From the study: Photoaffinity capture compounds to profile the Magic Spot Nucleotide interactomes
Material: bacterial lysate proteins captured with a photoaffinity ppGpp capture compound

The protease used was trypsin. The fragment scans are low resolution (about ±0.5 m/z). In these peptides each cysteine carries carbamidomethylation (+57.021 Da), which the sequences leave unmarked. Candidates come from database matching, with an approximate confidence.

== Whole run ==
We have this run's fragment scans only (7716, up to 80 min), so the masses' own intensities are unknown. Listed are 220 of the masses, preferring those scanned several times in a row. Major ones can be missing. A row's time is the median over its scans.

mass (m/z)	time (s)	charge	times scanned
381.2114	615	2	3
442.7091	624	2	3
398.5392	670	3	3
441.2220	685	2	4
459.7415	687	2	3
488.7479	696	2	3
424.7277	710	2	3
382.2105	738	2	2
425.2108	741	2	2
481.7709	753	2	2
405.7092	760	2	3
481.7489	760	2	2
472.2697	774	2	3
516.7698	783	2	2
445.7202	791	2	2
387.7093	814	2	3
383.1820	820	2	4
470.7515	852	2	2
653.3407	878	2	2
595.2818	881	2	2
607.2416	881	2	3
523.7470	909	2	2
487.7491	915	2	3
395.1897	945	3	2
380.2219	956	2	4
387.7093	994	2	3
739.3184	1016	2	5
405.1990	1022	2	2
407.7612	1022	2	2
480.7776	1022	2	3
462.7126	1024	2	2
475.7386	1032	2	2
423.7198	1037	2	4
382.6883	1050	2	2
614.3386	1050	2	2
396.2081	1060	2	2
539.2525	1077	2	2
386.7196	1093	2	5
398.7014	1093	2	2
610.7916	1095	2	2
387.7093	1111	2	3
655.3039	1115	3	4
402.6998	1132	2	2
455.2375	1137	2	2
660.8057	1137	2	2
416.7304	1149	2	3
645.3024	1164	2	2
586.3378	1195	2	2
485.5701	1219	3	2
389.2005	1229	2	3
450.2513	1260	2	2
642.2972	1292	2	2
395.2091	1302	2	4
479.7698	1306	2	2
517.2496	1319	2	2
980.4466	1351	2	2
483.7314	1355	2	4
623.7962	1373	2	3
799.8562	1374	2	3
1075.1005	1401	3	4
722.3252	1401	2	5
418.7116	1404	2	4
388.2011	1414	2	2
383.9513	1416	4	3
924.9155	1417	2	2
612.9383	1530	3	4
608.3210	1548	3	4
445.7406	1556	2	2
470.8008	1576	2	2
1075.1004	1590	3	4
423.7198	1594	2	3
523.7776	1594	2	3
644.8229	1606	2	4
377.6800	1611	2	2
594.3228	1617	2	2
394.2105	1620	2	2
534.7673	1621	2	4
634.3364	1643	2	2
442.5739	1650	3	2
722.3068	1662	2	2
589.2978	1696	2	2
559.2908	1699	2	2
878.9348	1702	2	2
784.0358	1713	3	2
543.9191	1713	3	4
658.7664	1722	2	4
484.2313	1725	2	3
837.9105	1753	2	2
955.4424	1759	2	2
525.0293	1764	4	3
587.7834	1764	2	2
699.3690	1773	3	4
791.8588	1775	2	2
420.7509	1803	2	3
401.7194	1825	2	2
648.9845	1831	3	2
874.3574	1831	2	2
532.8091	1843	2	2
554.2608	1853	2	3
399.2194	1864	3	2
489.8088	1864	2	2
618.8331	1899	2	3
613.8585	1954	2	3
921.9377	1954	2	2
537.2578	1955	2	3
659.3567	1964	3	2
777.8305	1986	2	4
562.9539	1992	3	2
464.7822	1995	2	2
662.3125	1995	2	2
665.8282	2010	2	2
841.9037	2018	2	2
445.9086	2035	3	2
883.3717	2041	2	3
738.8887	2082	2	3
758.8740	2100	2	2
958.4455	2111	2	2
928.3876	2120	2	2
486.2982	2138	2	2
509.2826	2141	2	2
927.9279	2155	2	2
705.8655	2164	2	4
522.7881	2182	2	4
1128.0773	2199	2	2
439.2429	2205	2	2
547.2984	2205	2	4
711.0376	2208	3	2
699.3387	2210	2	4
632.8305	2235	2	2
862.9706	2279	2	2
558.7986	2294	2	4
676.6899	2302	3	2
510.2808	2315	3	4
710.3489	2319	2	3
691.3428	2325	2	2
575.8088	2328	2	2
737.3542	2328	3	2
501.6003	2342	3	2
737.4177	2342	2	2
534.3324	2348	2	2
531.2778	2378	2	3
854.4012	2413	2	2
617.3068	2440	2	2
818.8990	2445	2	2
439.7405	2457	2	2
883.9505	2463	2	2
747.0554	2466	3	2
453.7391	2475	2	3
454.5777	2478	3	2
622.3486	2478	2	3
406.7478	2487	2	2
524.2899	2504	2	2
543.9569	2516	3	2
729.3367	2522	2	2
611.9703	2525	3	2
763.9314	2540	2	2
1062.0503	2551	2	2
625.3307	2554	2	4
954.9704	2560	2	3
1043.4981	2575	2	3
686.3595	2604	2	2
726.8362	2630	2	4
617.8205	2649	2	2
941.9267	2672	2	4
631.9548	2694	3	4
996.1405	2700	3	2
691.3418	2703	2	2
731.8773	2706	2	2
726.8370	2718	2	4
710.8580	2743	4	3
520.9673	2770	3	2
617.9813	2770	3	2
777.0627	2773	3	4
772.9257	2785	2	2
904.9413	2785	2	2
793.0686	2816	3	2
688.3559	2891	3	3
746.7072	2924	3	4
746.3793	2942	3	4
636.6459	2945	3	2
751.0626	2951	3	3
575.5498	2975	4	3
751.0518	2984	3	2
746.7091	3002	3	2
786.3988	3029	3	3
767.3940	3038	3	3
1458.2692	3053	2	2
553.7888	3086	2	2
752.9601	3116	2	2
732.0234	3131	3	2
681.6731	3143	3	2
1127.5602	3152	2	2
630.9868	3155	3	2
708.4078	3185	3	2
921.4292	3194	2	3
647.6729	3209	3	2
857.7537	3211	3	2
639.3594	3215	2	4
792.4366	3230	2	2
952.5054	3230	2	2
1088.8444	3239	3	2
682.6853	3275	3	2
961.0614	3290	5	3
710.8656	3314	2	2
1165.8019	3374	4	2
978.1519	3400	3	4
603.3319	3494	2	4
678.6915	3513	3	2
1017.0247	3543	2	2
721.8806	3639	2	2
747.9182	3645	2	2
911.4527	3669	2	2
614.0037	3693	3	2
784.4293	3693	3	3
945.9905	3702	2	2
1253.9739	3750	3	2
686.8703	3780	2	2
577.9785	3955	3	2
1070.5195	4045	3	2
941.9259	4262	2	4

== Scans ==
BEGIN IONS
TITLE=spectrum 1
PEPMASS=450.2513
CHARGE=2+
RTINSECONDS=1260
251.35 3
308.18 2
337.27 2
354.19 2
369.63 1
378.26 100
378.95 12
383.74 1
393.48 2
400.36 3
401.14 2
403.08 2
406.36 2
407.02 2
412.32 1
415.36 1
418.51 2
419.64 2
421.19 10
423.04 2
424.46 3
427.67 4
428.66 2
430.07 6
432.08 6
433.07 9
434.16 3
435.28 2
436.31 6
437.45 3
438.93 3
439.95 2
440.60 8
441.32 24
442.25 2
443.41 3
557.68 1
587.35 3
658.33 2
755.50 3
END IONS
Fragment assignments: 587.35 [y6], 755.50 [y8 +PA], 378.26 [y8 2+], 441.32 [precursor-H2O 2+]
Call: GSPAANVGVK
Conf.: very likely, 90%
Source protein: Transthyretin (TTR, O46375, Bos taurus), a common contaminant

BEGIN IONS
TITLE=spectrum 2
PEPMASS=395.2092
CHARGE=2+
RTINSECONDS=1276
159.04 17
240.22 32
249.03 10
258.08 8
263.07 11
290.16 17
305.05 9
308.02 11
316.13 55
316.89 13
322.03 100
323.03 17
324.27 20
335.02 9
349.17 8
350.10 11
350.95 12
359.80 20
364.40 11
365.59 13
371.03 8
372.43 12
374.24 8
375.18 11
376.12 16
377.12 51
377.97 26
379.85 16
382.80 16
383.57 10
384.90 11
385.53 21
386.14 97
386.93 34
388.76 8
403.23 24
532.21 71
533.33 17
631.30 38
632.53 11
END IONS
Fragment assignments: 290.16 [y2 +DR], 403.23 [y3 +I], 532.21 [y4 +E], 631.30 [y5 +V], 316.13 [y5 2+], 359.80 [y6 2+ +S], 159.04 [b2 +AS], 258.08 [b3 +V], 386.14 [precursor-H2O 2+], 533.33 [y4 isotope]
Call: ASVEIDR
Conf.: near certain, 98%
Source protein: Large ribosomal subunit protein bL20 (rplT, P0A7L5, Escherichia coli)

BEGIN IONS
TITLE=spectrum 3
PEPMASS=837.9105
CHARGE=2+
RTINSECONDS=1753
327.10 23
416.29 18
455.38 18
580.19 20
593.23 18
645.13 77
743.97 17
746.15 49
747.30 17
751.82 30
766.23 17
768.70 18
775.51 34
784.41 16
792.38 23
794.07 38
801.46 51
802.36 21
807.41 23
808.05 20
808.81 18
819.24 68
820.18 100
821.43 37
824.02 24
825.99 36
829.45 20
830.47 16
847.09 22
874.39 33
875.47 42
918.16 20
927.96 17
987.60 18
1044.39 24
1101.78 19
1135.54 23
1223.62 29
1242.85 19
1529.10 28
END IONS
Fragment assignments: 645.13 [y6], 746.15 [y7 +T], 874.39 [y8 +Q], 987.60 [y9 +I], 751.82 [y14 2+], 416.29 [b4], 801.46 [b8], 784.41 [b8-NH3], 747.30 [y7 isotope], 802.36 [b8 isotope]
Call: TADQGTNIQTPAQMAK
Conf.: near certain, 99%
Source protein: Fumarate reductase iron-sulfur subunit (frdB, P0AC49, Escherichia coli)

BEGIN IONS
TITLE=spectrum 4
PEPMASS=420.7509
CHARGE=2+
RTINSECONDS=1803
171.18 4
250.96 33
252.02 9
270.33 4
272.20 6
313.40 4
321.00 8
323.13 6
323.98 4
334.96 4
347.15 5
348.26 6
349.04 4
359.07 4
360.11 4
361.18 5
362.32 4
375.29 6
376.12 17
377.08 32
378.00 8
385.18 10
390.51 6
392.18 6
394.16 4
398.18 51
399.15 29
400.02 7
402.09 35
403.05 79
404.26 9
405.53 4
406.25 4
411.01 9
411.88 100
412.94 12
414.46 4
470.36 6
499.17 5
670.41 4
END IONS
Fragment assignments: 670.41 [y6], 171.18 [b2 +[Acetyl]-GA], 385.18 [b4 +TI], 470.36 [a5], 411.88 [precursor-H2O 2+]
Call: [Acetyl]-GATILAPR
Conf.: very likely, 90%
Source protein: Protein RhsA (NCTC6754_08198, A0A3S4KEN5, Salmonella enterica)

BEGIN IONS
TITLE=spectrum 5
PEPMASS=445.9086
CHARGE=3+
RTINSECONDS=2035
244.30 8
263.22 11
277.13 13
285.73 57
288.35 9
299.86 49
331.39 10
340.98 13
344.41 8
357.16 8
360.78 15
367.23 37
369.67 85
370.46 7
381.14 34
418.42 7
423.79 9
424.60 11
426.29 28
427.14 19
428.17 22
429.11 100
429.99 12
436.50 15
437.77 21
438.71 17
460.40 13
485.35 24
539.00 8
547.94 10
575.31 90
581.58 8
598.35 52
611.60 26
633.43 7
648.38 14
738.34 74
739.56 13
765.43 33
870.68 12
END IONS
Fragment assignments: 331.39 [y3 +ALK], 460.40 [y4 +E], 575.31 [y5 +D], 288.35 [y5 2+], 738.34 [y6 +Y], 369.67 [y6 2+], 426.29 [y7 2+ +L], 547.94 [y10 2+ +DGA], 357.16 [b3 +LKD], 485.35 [b5 +GA], 598.35 [b6 +L], 299.86 [b6 2+], 381.14 [b7 2+ +Y], 360.78 [y6-H2O 2+], 539.00 [b10 2+ or y10-H2O 2+]
Call: LKDGALYDEALK
Conf.: near certain, 99%
Source protein: Anaerobic glycerol-3-phosphate dehydrogenase subunit C (glpC, P0A997, Escherichia coli)

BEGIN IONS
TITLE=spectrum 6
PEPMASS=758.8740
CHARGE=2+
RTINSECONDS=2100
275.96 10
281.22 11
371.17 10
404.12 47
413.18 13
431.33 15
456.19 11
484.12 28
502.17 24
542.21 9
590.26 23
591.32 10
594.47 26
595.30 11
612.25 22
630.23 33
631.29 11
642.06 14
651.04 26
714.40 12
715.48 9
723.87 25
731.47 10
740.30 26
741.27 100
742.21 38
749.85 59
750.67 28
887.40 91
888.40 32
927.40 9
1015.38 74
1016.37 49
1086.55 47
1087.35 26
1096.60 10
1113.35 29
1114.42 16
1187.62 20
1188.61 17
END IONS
Fragment assignments: 275.96 [y2 +TR], 404.12 [y3 +Q], 590.26 [y4 +W], 887.40 [y7 +EPA], 1015.38 [y8 +Q], 1086.55 [y9 +A], 1187.62 [y10 +T], 594.47 [y10 2+], 651.04 [y11 2+ +L], 431.33 [b4], 502.17 [b5 +A], 630.23 [b6 +Q], 927.40 [b9 +EPA], 1113.35 [b10 +W], 740.30 [y6-H2O], 413.18 [b4-H2O], 484.12 [b5-H2O], 612.25 [b6-H2O], 741.27 [b7-H2O or y6-NH3], 749.85 [precursor-H2O 2+], 591.32 [y4 isotope], 631.29 [b6 isotope], 888.40 [y7 isotope], 1016.37 [y8 isotope], 1087.35 [y9 isotope], 1114.42 [b10 isotope], 1188.61 [y10 isotope]
Call: TDLTAQEPAWQTR
Conf.: near certain, 99%
Source protein: NADH-quinone oxidoreductase subunit C/D (nuoC, Q8XCW9, Escherichia coli)

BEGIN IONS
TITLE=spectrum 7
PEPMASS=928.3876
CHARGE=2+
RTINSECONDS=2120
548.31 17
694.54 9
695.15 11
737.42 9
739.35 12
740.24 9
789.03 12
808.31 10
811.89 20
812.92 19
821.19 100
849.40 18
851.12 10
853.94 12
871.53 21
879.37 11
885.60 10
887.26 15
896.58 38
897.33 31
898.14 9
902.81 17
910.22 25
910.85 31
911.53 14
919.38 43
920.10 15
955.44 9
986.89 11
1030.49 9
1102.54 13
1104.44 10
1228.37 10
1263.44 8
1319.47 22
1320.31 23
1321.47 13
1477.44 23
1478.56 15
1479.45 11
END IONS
Fragment assignments: 548.31 [y5], 695.15 [y6 +M[Oxidation]], 808.31 [y7 +L], 955.44 [y8 +M[Oxidation]], 1102.54 [y9 +F], 1319.47 [y11 +GC], 1477.44 [y13 +GT], 739.35 [y13 2+], 821.19 [y14 2+ +Y], 871.53 [y15 2+ +T], 737.42 [b7-NH3], 1030.49 [b9-H2O], 919.38 [precursor-H2O 2+], 1478.56 [y13 isotope]
Call: NTYGTGCFM[Oxidation]LM[Oxidation]NTGEK
Conf.: near certain, 99%
Source protein: Glycerol kinase (glpK, P0A6F4, Escherichia coli)

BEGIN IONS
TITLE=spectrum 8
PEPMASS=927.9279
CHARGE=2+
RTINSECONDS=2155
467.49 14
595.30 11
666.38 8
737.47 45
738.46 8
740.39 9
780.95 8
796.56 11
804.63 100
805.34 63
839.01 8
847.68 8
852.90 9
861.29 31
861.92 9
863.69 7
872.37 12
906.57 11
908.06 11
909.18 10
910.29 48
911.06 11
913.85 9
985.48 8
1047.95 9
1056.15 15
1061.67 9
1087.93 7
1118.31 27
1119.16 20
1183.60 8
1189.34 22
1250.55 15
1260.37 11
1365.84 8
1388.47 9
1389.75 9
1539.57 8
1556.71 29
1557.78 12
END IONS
Fragment assignments: 1118.31 [y10], 1189.34 [y11 +A], 1260.37 [y12 +A], 1388.47 [y13 +Q], 1556.71 [y15 +PA], 595.30 [b7], 666.38 [b8 +A], 737.47 [b9 +A], 1250.55 [b14], 1365.84 [b15 +D], 1539.57 [y15-NH3], 738.46 [b9 isotope], 1119.16 [y10 isotope], 1557.78 [y15 isotope]
Call: VAGAPAQAAGNNDLDNELD
Conf.: near certain, 99%
Source protein: PTS system mannose-specific EIIC component (manY, P69803, Escherichia coli)

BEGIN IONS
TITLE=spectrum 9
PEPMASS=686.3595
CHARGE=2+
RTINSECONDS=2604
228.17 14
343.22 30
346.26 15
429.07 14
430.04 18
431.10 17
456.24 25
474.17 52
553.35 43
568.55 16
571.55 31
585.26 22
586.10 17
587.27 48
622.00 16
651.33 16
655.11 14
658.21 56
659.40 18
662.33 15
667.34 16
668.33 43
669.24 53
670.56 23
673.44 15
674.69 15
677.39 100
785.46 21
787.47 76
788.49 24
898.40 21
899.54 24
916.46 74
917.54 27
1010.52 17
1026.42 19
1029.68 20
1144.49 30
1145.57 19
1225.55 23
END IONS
Fragment assignments: 346.26 [y3 +QAK], 474.17 [y4 +Q], 587.27 [y5 +L], 658.21 [y6 +A], 787.47 [y7 +E], 916.46 [y8 +E], 1029.68 [y9 +L], 1144.49 [y10 +D], 228.17 [b2 +LN], 343.22 [b3 +D], 456.24 [b4 +L], 585.26 [b5 +E], 785.46 [b7 +EA], 898.40 [b8 +L], 1026.42 [b9 +Q], 1225.55 [b11 +QA], 677.39 [precursor-H2O 2+], 659.40 [y6 isotope], 788.49 [y7 isotope], 917.54 [y8 isotope], 1145.57 [y10 isotope]
Call: LNDLEEALQQAK
Conf.: near certain, 99%
Source protein: Keratin, type II cytoskeletal 2 epidermal (KRT2, P35908, Homo sapiens) (or a close relative), a common contaminant

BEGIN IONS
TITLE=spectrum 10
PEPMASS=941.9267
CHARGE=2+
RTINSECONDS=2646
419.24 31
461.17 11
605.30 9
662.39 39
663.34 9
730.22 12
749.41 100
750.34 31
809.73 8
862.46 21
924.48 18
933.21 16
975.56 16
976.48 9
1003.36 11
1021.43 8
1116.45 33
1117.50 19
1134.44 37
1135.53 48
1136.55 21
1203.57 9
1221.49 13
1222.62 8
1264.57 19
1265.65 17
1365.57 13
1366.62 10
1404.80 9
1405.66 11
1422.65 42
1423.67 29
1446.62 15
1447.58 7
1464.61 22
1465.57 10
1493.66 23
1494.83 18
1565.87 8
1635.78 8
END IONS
Fragment assignments: 419.24 [y4], 605.30 [y5 +W], 662.39 [y6 +G], 749.41 [y7 +S], 862.46 [y8 +I], 975.56 [y9 +L], 1135.53 [y10 +C], 1264.57 [y11 +E], 1365.57 [y12 +T], 1422.65 [y13 +G], 1493.66 [y14 +A], 1635.78 [y16 +AA], 461.17 [b5], 1021.43 [b10], 1134.44 [b11 +I], 1221.49 [b12 +S], 1464.61 [b14 +GW], 1405.66 [y13-NH3], 730.22 [b8-H2O], 1003.36 [b10-H2O], 1116.45 [b11-H2O], 1203.57 [b12-H2O], 1446.62 [b14-H2O], 933.21 [precursor-H2O 2+], 663.34 [y6 isotope], 750.34 [y7 isotope], 976.48 [y9 isotope], 1136.55 [y10 isotope], 1222.62 [b12 isotope], 1265.65 [y11 isotope], 1366.62 [y12 isotope], 1423.67 [y13 isotope], 1465.57 [b14 isotope], 1494.83 [y14 isotope]
Call: SCAAAGTECLISGWGNTK
Conf.: near certain, 99%
Source protein: Trypsin (P00761, Sus scrofa), a common contaminant

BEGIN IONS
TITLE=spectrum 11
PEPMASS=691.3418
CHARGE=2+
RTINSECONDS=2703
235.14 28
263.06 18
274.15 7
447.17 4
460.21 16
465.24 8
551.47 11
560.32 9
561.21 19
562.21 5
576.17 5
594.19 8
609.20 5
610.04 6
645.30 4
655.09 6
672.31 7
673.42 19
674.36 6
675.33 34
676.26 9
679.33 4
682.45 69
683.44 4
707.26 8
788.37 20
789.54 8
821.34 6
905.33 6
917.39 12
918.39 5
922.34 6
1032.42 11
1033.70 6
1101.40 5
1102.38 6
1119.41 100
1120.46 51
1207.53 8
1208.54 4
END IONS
Fragment assignments: 274.15 [y2 +VR], 460.21 [y3 +W], 561.21 [y4 +T], 675.33 [y5 +N], 788.37 [y6 +L], 917.39 [y7 +E], 1032.42 [y8 +D], 1119.41 [y9 +S], 560.32 [y9 2+], 263.06 [b2 +YV], 465.24 [b4 +SD], 594.19 [b5 +E], 707.26 [b6 +L], 821.34 [b7 +N], 922.34 [b8 +T], 1207.53 [b10 +WV], 1101.40 [y9-H2O], 1102.38 [y9-NH3], 551.47 [y9-H2O 2+], 447.17 [b4-H2O], 576.17 [b5-H2O], 905.33 [b8-NH3], 235.14 [a2], 679.33 [a6], 682.45 [precursor-H2O 2+], 562.21 [y4 isotope], 676.26 [y5 isotope], 789.54 [y6 isotope], 918.39 [y7 isotope], 1120.46 [y9 isotope], 1208.54 [b10 isotope]
Call: YVSDELNTWVR
Conf.: near certain, 99%
Source protein: Uncharacterized protein YgiM (ygiM, P0ADU0, Escherichia coli)

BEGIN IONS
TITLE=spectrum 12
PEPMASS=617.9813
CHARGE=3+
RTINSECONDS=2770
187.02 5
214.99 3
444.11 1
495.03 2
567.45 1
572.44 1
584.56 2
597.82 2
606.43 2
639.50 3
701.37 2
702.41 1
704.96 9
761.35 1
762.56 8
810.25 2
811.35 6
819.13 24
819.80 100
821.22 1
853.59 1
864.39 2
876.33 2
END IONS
Fragment assignments: 701.37 [y6], 864.39 [y7 +Y], 639.50 [y10 2+ +RQE], 762.56 [y12 2+ +DM], 819.80 [y13 2+ +N], 876.33 [y14 2+ +L], 214.99 [b2 +TL], 187.02 [a2], 704.96 [y11 2+ or b11 2+], 702.41 [y6 isotope]
Call: TLNDMRQEYEQLIAK
Conf.: near certain, 99%
Source protein: Keratin, type I cytoskeletal 9 (KRT9, P35527, Homo sapiens) (or a close relative), a common contaminant

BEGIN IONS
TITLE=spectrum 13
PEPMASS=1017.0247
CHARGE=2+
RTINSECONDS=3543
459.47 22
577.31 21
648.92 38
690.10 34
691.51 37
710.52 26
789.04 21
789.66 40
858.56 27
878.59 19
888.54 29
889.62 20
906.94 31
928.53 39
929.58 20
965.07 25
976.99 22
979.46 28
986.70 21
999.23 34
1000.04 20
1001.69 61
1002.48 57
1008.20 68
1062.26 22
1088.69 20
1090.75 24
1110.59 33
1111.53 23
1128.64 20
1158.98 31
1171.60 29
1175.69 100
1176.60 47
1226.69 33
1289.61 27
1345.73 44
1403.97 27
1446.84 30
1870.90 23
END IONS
Fragment assignments: 577.31 [y5], 789.66 [y7 +VL], 888.54 [y8 +V], 1001.69 [y9 +L], 1088.69 [y10 +S], 1175.69 [y11 +S], 1345.73 [y13 +GL], 1446.84 [y14 +T], 858.56 [b8], 928.53 [b9-NH3], 1128.64 [b11-NH3], 1226.69 [b12-H2O], 1008.20 [precursor-H2O 2+], 889.62 [y8 isotope], 929.58 [b9-NH3 isotope], 1176.60 [y11 isotope]
Call: QTDELTGLSSLVVLDSAER
Conf.: near certain, 99%
Source protein: DNA-directed RNA polymerase subunit beta' (rpoC, P0A8T8, Escherichia coli)

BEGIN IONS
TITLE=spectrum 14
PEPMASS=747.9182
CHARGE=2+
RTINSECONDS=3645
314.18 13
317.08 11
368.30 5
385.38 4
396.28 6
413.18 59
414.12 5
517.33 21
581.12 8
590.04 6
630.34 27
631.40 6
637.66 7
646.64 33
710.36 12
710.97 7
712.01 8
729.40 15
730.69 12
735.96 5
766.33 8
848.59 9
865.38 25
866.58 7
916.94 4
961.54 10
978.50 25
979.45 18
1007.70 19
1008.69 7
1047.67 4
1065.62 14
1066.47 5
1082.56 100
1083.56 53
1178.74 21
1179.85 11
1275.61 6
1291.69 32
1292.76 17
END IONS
Fragment assignments: 317.08 [y3 +LQG], 517.33 [y5 +SL], 630.34 [y6 +L], 729.40 [y7 +V], 1082.56 [y10 +PQQ], 314.18 [b3 +ANQ], 413.18 [b4 +V], 766.33 [b7 +PQQ], 865.38 [b8 +V], 978.50 [b9 +L], 1065.62 [b10 +S], 1178.74 [b11 +L], 1291.69 [b12 +L], 396.28 [b4-NH3], 961.54 [b9-NH3], 414.12 [b4 isotope], 631.40 [y6 isotope], 979.45 [b9 isotope], 1066.47 [b10 isotope], 1083.56 [y10 isotope], 1179.85 [b11 isotope], 1292.76 [b12 isotope]
Call: ANQVPQQVLSLLQG
Conf.: near certain, 99%
Source protein: Flagellin (fliC, P04949, Escherichia coli)

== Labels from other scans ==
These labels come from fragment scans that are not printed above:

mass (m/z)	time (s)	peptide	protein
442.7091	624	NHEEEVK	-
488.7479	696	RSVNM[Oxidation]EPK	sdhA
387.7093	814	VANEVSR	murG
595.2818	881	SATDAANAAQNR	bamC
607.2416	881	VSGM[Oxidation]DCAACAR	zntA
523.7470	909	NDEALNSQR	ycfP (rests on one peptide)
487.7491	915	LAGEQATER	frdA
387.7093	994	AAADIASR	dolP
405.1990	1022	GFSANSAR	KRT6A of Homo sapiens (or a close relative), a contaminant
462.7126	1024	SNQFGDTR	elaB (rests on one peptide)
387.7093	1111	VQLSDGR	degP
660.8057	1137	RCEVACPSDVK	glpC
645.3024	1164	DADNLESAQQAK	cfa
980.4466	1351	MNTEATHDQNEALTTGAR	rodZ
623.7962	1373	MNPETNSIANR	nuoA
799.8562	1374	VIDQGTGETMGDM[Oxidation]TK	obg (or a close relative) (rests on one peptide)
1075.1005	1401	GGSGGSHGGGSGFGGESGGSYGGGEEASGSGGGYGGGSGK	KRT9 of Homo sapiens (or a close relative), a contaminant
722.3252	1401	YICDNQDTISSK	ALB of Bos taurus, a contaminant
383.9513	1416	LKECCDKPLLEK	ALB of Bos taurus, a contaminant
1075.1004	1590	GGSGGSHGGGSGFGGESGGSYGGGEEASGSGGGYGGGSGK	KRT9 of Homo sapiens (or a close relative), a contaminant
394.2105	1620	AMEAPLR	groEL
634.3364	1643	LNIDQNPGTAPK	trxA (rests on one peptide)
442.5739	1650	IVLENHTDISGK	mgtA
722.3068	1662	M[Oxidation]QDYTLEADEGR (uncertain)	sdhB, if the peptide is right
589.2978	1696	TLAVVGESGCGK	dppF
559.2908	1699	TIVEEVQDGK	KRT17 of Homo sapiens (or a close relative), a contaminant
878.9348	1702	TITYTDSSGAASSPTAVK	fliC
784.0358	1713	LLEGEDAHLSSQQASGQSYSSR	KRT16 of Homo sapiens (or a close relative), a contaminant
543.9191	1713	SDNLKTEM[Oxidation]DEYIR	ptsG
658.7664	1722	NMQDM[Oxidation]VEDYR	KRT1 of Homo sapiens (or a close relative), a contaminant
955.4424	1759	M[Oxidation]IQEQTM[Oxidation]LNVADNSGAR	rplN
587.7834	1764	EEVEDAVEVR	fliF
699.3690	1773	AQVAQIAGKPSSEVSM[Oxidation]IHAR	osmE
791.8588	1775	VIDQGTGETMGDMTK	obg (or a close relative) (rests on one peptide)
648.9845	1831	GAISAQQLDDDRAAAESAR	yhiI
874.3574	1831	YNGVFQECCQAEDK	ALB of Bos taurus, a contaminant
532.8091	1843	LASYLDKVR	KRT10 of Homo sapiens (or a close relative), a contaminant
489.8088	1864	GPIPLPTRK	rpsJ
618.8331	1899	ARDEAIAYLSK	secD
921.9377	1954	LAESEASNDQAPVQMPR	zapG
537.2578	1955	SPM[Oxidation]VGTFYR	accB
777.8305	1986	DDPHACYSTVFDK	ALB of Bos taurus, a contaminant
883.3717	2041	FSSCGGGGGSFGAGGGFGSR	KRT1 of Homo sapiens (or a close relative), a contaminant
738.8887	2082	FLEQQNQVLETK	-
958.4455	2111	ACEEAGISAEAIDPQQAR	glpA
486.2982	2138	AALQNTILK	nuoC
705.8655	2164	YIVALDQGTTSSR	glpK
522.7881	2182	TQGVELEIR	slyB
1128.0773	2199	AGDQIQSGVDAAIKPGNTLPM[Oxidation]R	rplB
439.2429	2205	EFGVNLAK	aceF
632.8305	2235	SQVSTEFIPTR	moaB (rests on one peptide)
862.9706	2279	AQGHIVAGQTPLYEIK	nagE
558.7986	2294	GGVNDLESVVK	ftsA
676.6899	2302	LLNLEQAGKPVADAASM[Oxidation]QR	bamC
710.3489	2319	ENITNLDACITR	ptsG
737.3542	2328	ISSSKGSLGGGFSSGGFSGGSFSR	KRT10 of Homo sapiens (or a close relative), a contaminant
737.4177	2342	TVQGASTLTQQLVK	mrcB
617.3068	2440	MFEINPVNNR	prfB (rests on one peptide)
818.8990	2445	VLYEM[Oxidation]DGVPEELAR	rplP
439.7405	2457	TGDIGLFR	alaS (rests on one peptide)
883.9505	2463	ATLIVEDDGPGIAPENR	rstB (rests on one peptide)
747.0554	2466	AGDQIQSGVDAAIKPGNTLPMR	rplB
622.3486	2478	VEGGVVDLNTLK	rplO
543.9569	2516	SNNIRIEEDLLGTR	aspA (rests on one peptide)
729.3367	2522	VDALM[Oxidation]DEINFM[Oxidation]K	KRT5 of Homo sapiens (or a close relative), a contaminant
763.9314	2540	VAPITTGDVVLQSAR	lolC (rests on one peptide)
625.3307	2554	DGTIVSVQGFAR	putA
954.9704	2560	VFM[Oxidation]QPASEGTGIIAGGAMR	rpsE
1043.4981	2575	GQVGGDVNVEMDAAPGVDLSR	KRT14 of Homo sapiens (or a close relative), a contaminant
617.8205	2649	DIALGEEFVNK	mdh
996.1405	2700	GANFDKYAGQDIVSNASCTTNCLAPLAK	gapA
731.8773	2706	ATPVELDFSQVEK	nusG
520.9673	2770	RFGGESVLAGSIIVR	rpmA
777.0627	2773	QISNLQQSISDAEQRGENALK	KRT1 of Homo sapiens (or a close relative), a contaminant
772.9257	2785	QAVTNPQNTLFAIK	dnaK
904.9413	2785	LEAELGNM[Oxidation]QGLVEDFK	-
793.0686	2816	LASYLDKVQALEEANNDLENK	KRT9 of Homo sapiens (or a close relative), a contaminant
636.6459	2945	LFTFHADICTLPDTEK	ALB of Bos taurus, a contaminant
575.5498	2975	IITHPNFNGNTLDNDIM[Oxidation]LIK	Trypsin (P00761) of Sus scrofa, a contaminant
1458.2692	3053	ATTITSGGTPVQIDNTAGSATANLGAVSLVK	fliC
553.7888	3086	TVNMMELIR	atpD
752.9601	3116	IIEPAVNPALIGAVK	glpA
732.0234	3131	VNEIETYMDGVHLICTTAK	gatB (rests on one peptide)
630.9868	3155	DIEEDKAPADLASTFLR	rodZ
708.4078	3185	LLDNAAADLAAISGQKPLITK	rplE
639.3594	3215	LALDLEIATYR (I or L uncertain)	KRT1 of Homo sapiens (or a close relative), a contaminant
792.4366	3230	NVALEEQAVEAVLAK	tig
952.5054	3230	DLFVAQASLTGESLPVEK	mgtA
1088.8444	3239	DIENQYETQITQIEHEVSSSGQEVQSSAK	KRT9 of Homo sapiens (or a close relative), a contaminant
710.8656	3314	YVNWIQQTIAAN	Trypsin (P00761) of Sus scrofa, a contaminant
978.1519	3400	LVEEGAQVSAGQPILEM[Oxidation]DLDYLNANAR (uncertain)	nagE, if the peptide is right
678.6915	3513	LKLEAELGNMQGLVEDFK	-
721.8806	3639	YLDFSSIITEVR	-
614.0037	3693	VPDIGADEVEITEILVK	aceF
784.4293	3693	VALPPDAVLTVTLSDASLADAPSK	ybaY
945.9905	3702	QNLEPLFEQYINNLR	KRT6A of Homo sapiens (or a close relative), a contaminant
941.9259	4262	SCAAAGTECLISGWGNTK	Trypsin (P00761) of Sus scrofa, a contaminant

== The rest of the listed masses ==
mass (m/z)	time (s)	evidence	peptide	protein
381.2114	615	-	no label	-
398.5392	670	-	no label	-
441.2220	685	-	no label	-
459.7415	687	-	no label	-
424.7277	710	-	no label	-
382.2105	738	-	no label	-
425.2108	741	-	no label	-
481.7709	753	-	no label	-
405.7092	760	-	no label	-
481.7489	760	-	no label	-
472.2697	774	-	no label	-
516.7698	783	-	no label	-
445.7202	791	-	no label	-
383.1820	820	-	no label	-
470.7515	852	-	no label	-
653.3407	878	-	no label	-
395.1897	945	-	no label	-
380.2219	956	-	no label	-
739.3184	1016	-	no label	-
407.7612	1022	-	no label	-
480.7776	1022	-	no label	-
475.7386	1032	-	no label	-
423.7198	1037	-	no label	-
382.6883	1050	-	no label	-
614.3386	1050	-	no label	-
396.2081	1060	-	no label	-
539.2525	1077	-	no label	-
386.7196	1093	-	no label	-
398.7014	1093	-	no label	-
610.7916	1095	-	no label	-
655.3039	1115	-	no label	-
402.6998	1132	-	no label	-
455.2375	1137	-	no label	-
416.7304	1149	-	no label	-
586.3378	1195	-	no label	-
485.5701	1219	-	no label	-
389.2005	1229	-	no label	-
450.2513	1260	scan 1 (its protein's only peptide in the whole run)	GSPAANVGVK	TTR of Bos taurus, a contaminant (rests on one peptide)
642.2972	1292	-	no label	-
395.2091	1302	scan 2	ASVEIDR	rplT
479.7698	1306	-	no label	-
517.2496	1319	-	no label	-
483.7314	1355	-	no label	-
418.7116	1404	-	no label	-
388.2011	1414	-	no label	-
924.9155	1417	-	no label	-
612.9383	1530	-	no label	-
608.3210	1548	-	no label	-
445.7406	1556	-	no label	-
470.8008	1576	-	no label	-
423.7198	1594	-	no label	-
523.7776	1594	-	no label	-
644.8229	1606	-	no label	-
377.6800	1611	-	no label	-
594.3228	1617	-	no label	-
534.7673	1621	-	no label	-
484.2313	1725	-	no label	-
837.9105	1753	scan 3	TADQGTNIQTPAQMAK	frdB
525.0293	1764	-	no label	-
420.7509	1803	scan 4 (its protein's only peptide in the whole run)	[Acetyl]-GATILAPR	Protein RhsA (A0A3S4KEN5) (rests on one peptide)
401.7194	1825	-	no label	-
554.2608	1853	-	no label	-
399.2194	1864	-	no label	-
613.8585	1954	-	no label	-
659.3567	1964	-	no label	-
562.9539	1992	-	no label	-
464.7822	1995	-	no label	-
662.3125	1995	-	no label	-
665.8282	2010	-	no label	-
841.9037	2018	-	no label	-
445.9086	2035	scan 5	LKDGALYDEALK	glpC
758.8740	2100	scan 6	TDLTAQEPAWQTR	nuoC
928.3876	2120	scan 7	NTYGTGCFM[Oxidation]LM[Oxidation]NTGEK	glpK
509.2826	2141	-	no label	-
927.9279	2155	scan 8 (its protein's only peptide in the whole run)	VAGAPAQAAGNNDLDNELD	manY (rests on one peptide)
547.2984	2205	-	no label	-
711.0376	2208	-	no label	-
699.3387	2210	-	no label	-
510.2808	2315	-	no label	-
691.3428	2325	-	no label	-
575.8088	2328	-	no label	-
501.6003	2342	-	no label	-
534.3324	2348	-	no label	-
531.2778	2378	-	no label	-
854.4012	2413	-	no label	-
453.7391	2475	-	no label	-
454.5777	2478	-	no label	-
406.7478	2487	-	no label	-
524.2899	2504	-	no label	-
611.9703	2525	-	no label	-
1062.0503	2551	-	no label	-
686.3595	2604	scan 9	LNDLEEALQQAK	KRT2 of Homo sapiens (or a close relative), a contaminant
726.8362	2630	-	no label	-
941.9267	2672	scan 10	SCAAAGTECLISGWGNTK	Trypsin (P00761) of Sus scrofa, a contaminant
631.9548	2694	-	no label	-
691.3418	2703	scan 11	YVSDELNTWVR	ygiM
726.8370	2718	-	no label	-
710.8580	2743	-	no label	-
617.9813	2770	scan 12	TLNDMRQEYEQLIAK	KRT9 of Homo sapiens (or a close relative), a contaminant
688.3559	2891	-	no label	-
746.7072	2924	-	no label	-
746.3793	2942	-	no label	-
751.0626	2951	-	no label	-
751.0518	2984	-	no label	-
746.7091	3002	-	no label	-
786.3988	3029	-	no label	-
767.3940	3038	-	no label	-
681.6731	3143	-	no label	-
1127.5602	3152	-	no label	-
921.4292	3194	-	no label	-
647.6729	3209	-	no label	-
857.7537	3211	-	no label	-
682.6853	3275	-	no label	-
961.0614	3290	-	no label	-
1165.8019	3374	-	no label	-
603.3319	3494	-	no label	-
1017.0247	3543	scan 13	QTDELTGLSSLVVLDSAER	rpoC
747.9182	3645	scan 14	ANQVPQQVLSLLQG	fliC
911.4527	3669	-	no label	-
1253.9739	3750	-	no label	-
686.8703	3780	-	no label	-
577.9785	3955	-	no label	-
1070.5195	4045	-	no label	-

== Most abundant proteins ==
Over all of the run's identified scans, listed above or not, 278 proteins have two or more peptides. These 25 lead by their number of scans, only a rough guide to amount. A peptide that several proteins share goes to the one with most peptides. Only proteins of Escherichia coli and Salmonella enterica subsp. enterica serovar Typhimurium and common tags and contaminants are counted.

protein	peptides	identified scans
Trypsin (P00761, Sus scrofa), a common contaminant	17	82
Keratin, type II cytoskeletal 1 (KRT1, P04264, Homo sapiens), a common contaminant	43	76
Keratin, type I cytoskeletal 9 (KRT9, P35527, Homo sapiens), a common contaminant	34	57
Albumin (ALB, P02769, Bos taurus), a common contaminant	33	55
Keratin, type I cytoskeletal 10 (KRT10, P13645, Homo sapiens), a common contaminant	26	42
Keratin, type II cytoskeletal 6A (KRT6A, P02538, Homo sapiens), a common contaminant	32	36
Flagellin (fliC, P04949, Escherichia coli)	25	36
Keratin, type II cytoskeletal 2 epidermal (KRT2, P35908, Homo sapiens), a common contaminant	26	34
Keratin, type I cytoskeletal 14 (KRT14, P02533, Homo sapiens), a common contaminant	23	34
Large ribosomal subunit protein uL2 (rplB, P60424, Escherichia coli)	14	32
Tryptophanase (tnaA, Q8XB34, Escherichia coli)	19	28
Anaerobic glycerol-3-phosphate dehydrogenase subunit A (glpA, P0A9C1, Escherichia coli)	23	27
Glycerol kinase (glpK, P0A6F4, Escherichia coli)	17	26
Glucans biosynthesis glucosyltransferase H (mdoH, P62518, Escherichia coli)	14	25
Anaerobic glycerol-3-phosphate dehydrogenase subunit C (glpC, P0A997, Escherichia coli)	17	24
Keratin, type I cytoskeletal 16 (KRT16, P08779, Homo sapiens), a common contaminant	14	24
Elongation factor Tu (tufA, P0A6N3, Escherichia coli)	18	23
Streptavidin (P22629, Streptomyces avidinii), a common contaminant	9	22
Keratin, type II cytoskeletal 5 (KRT5, P13647, Homo sapiens), a common contaminant	19	21
Protein translocase subunit SecD (secD, P0AG91, Escherichia coli)	18	21
Bifunctional protein PutA (putA, P09546, Escherichia coli)	17	21
Succinate dehydrogenase flavoprotein subunit (sdhA, P0AC43, Escherichia coli)	16	21
DNA-directed RNA polymerase subunit beta' (rpoC, P0A8T8, Escherichia coli)	15	18
ATP synthase subunit alpha (atpA, P0ABB2, Escherichia coli)	15	17
ATP synthase subunit beta (atpD, P0ABB6, Escherichia coli)	12	16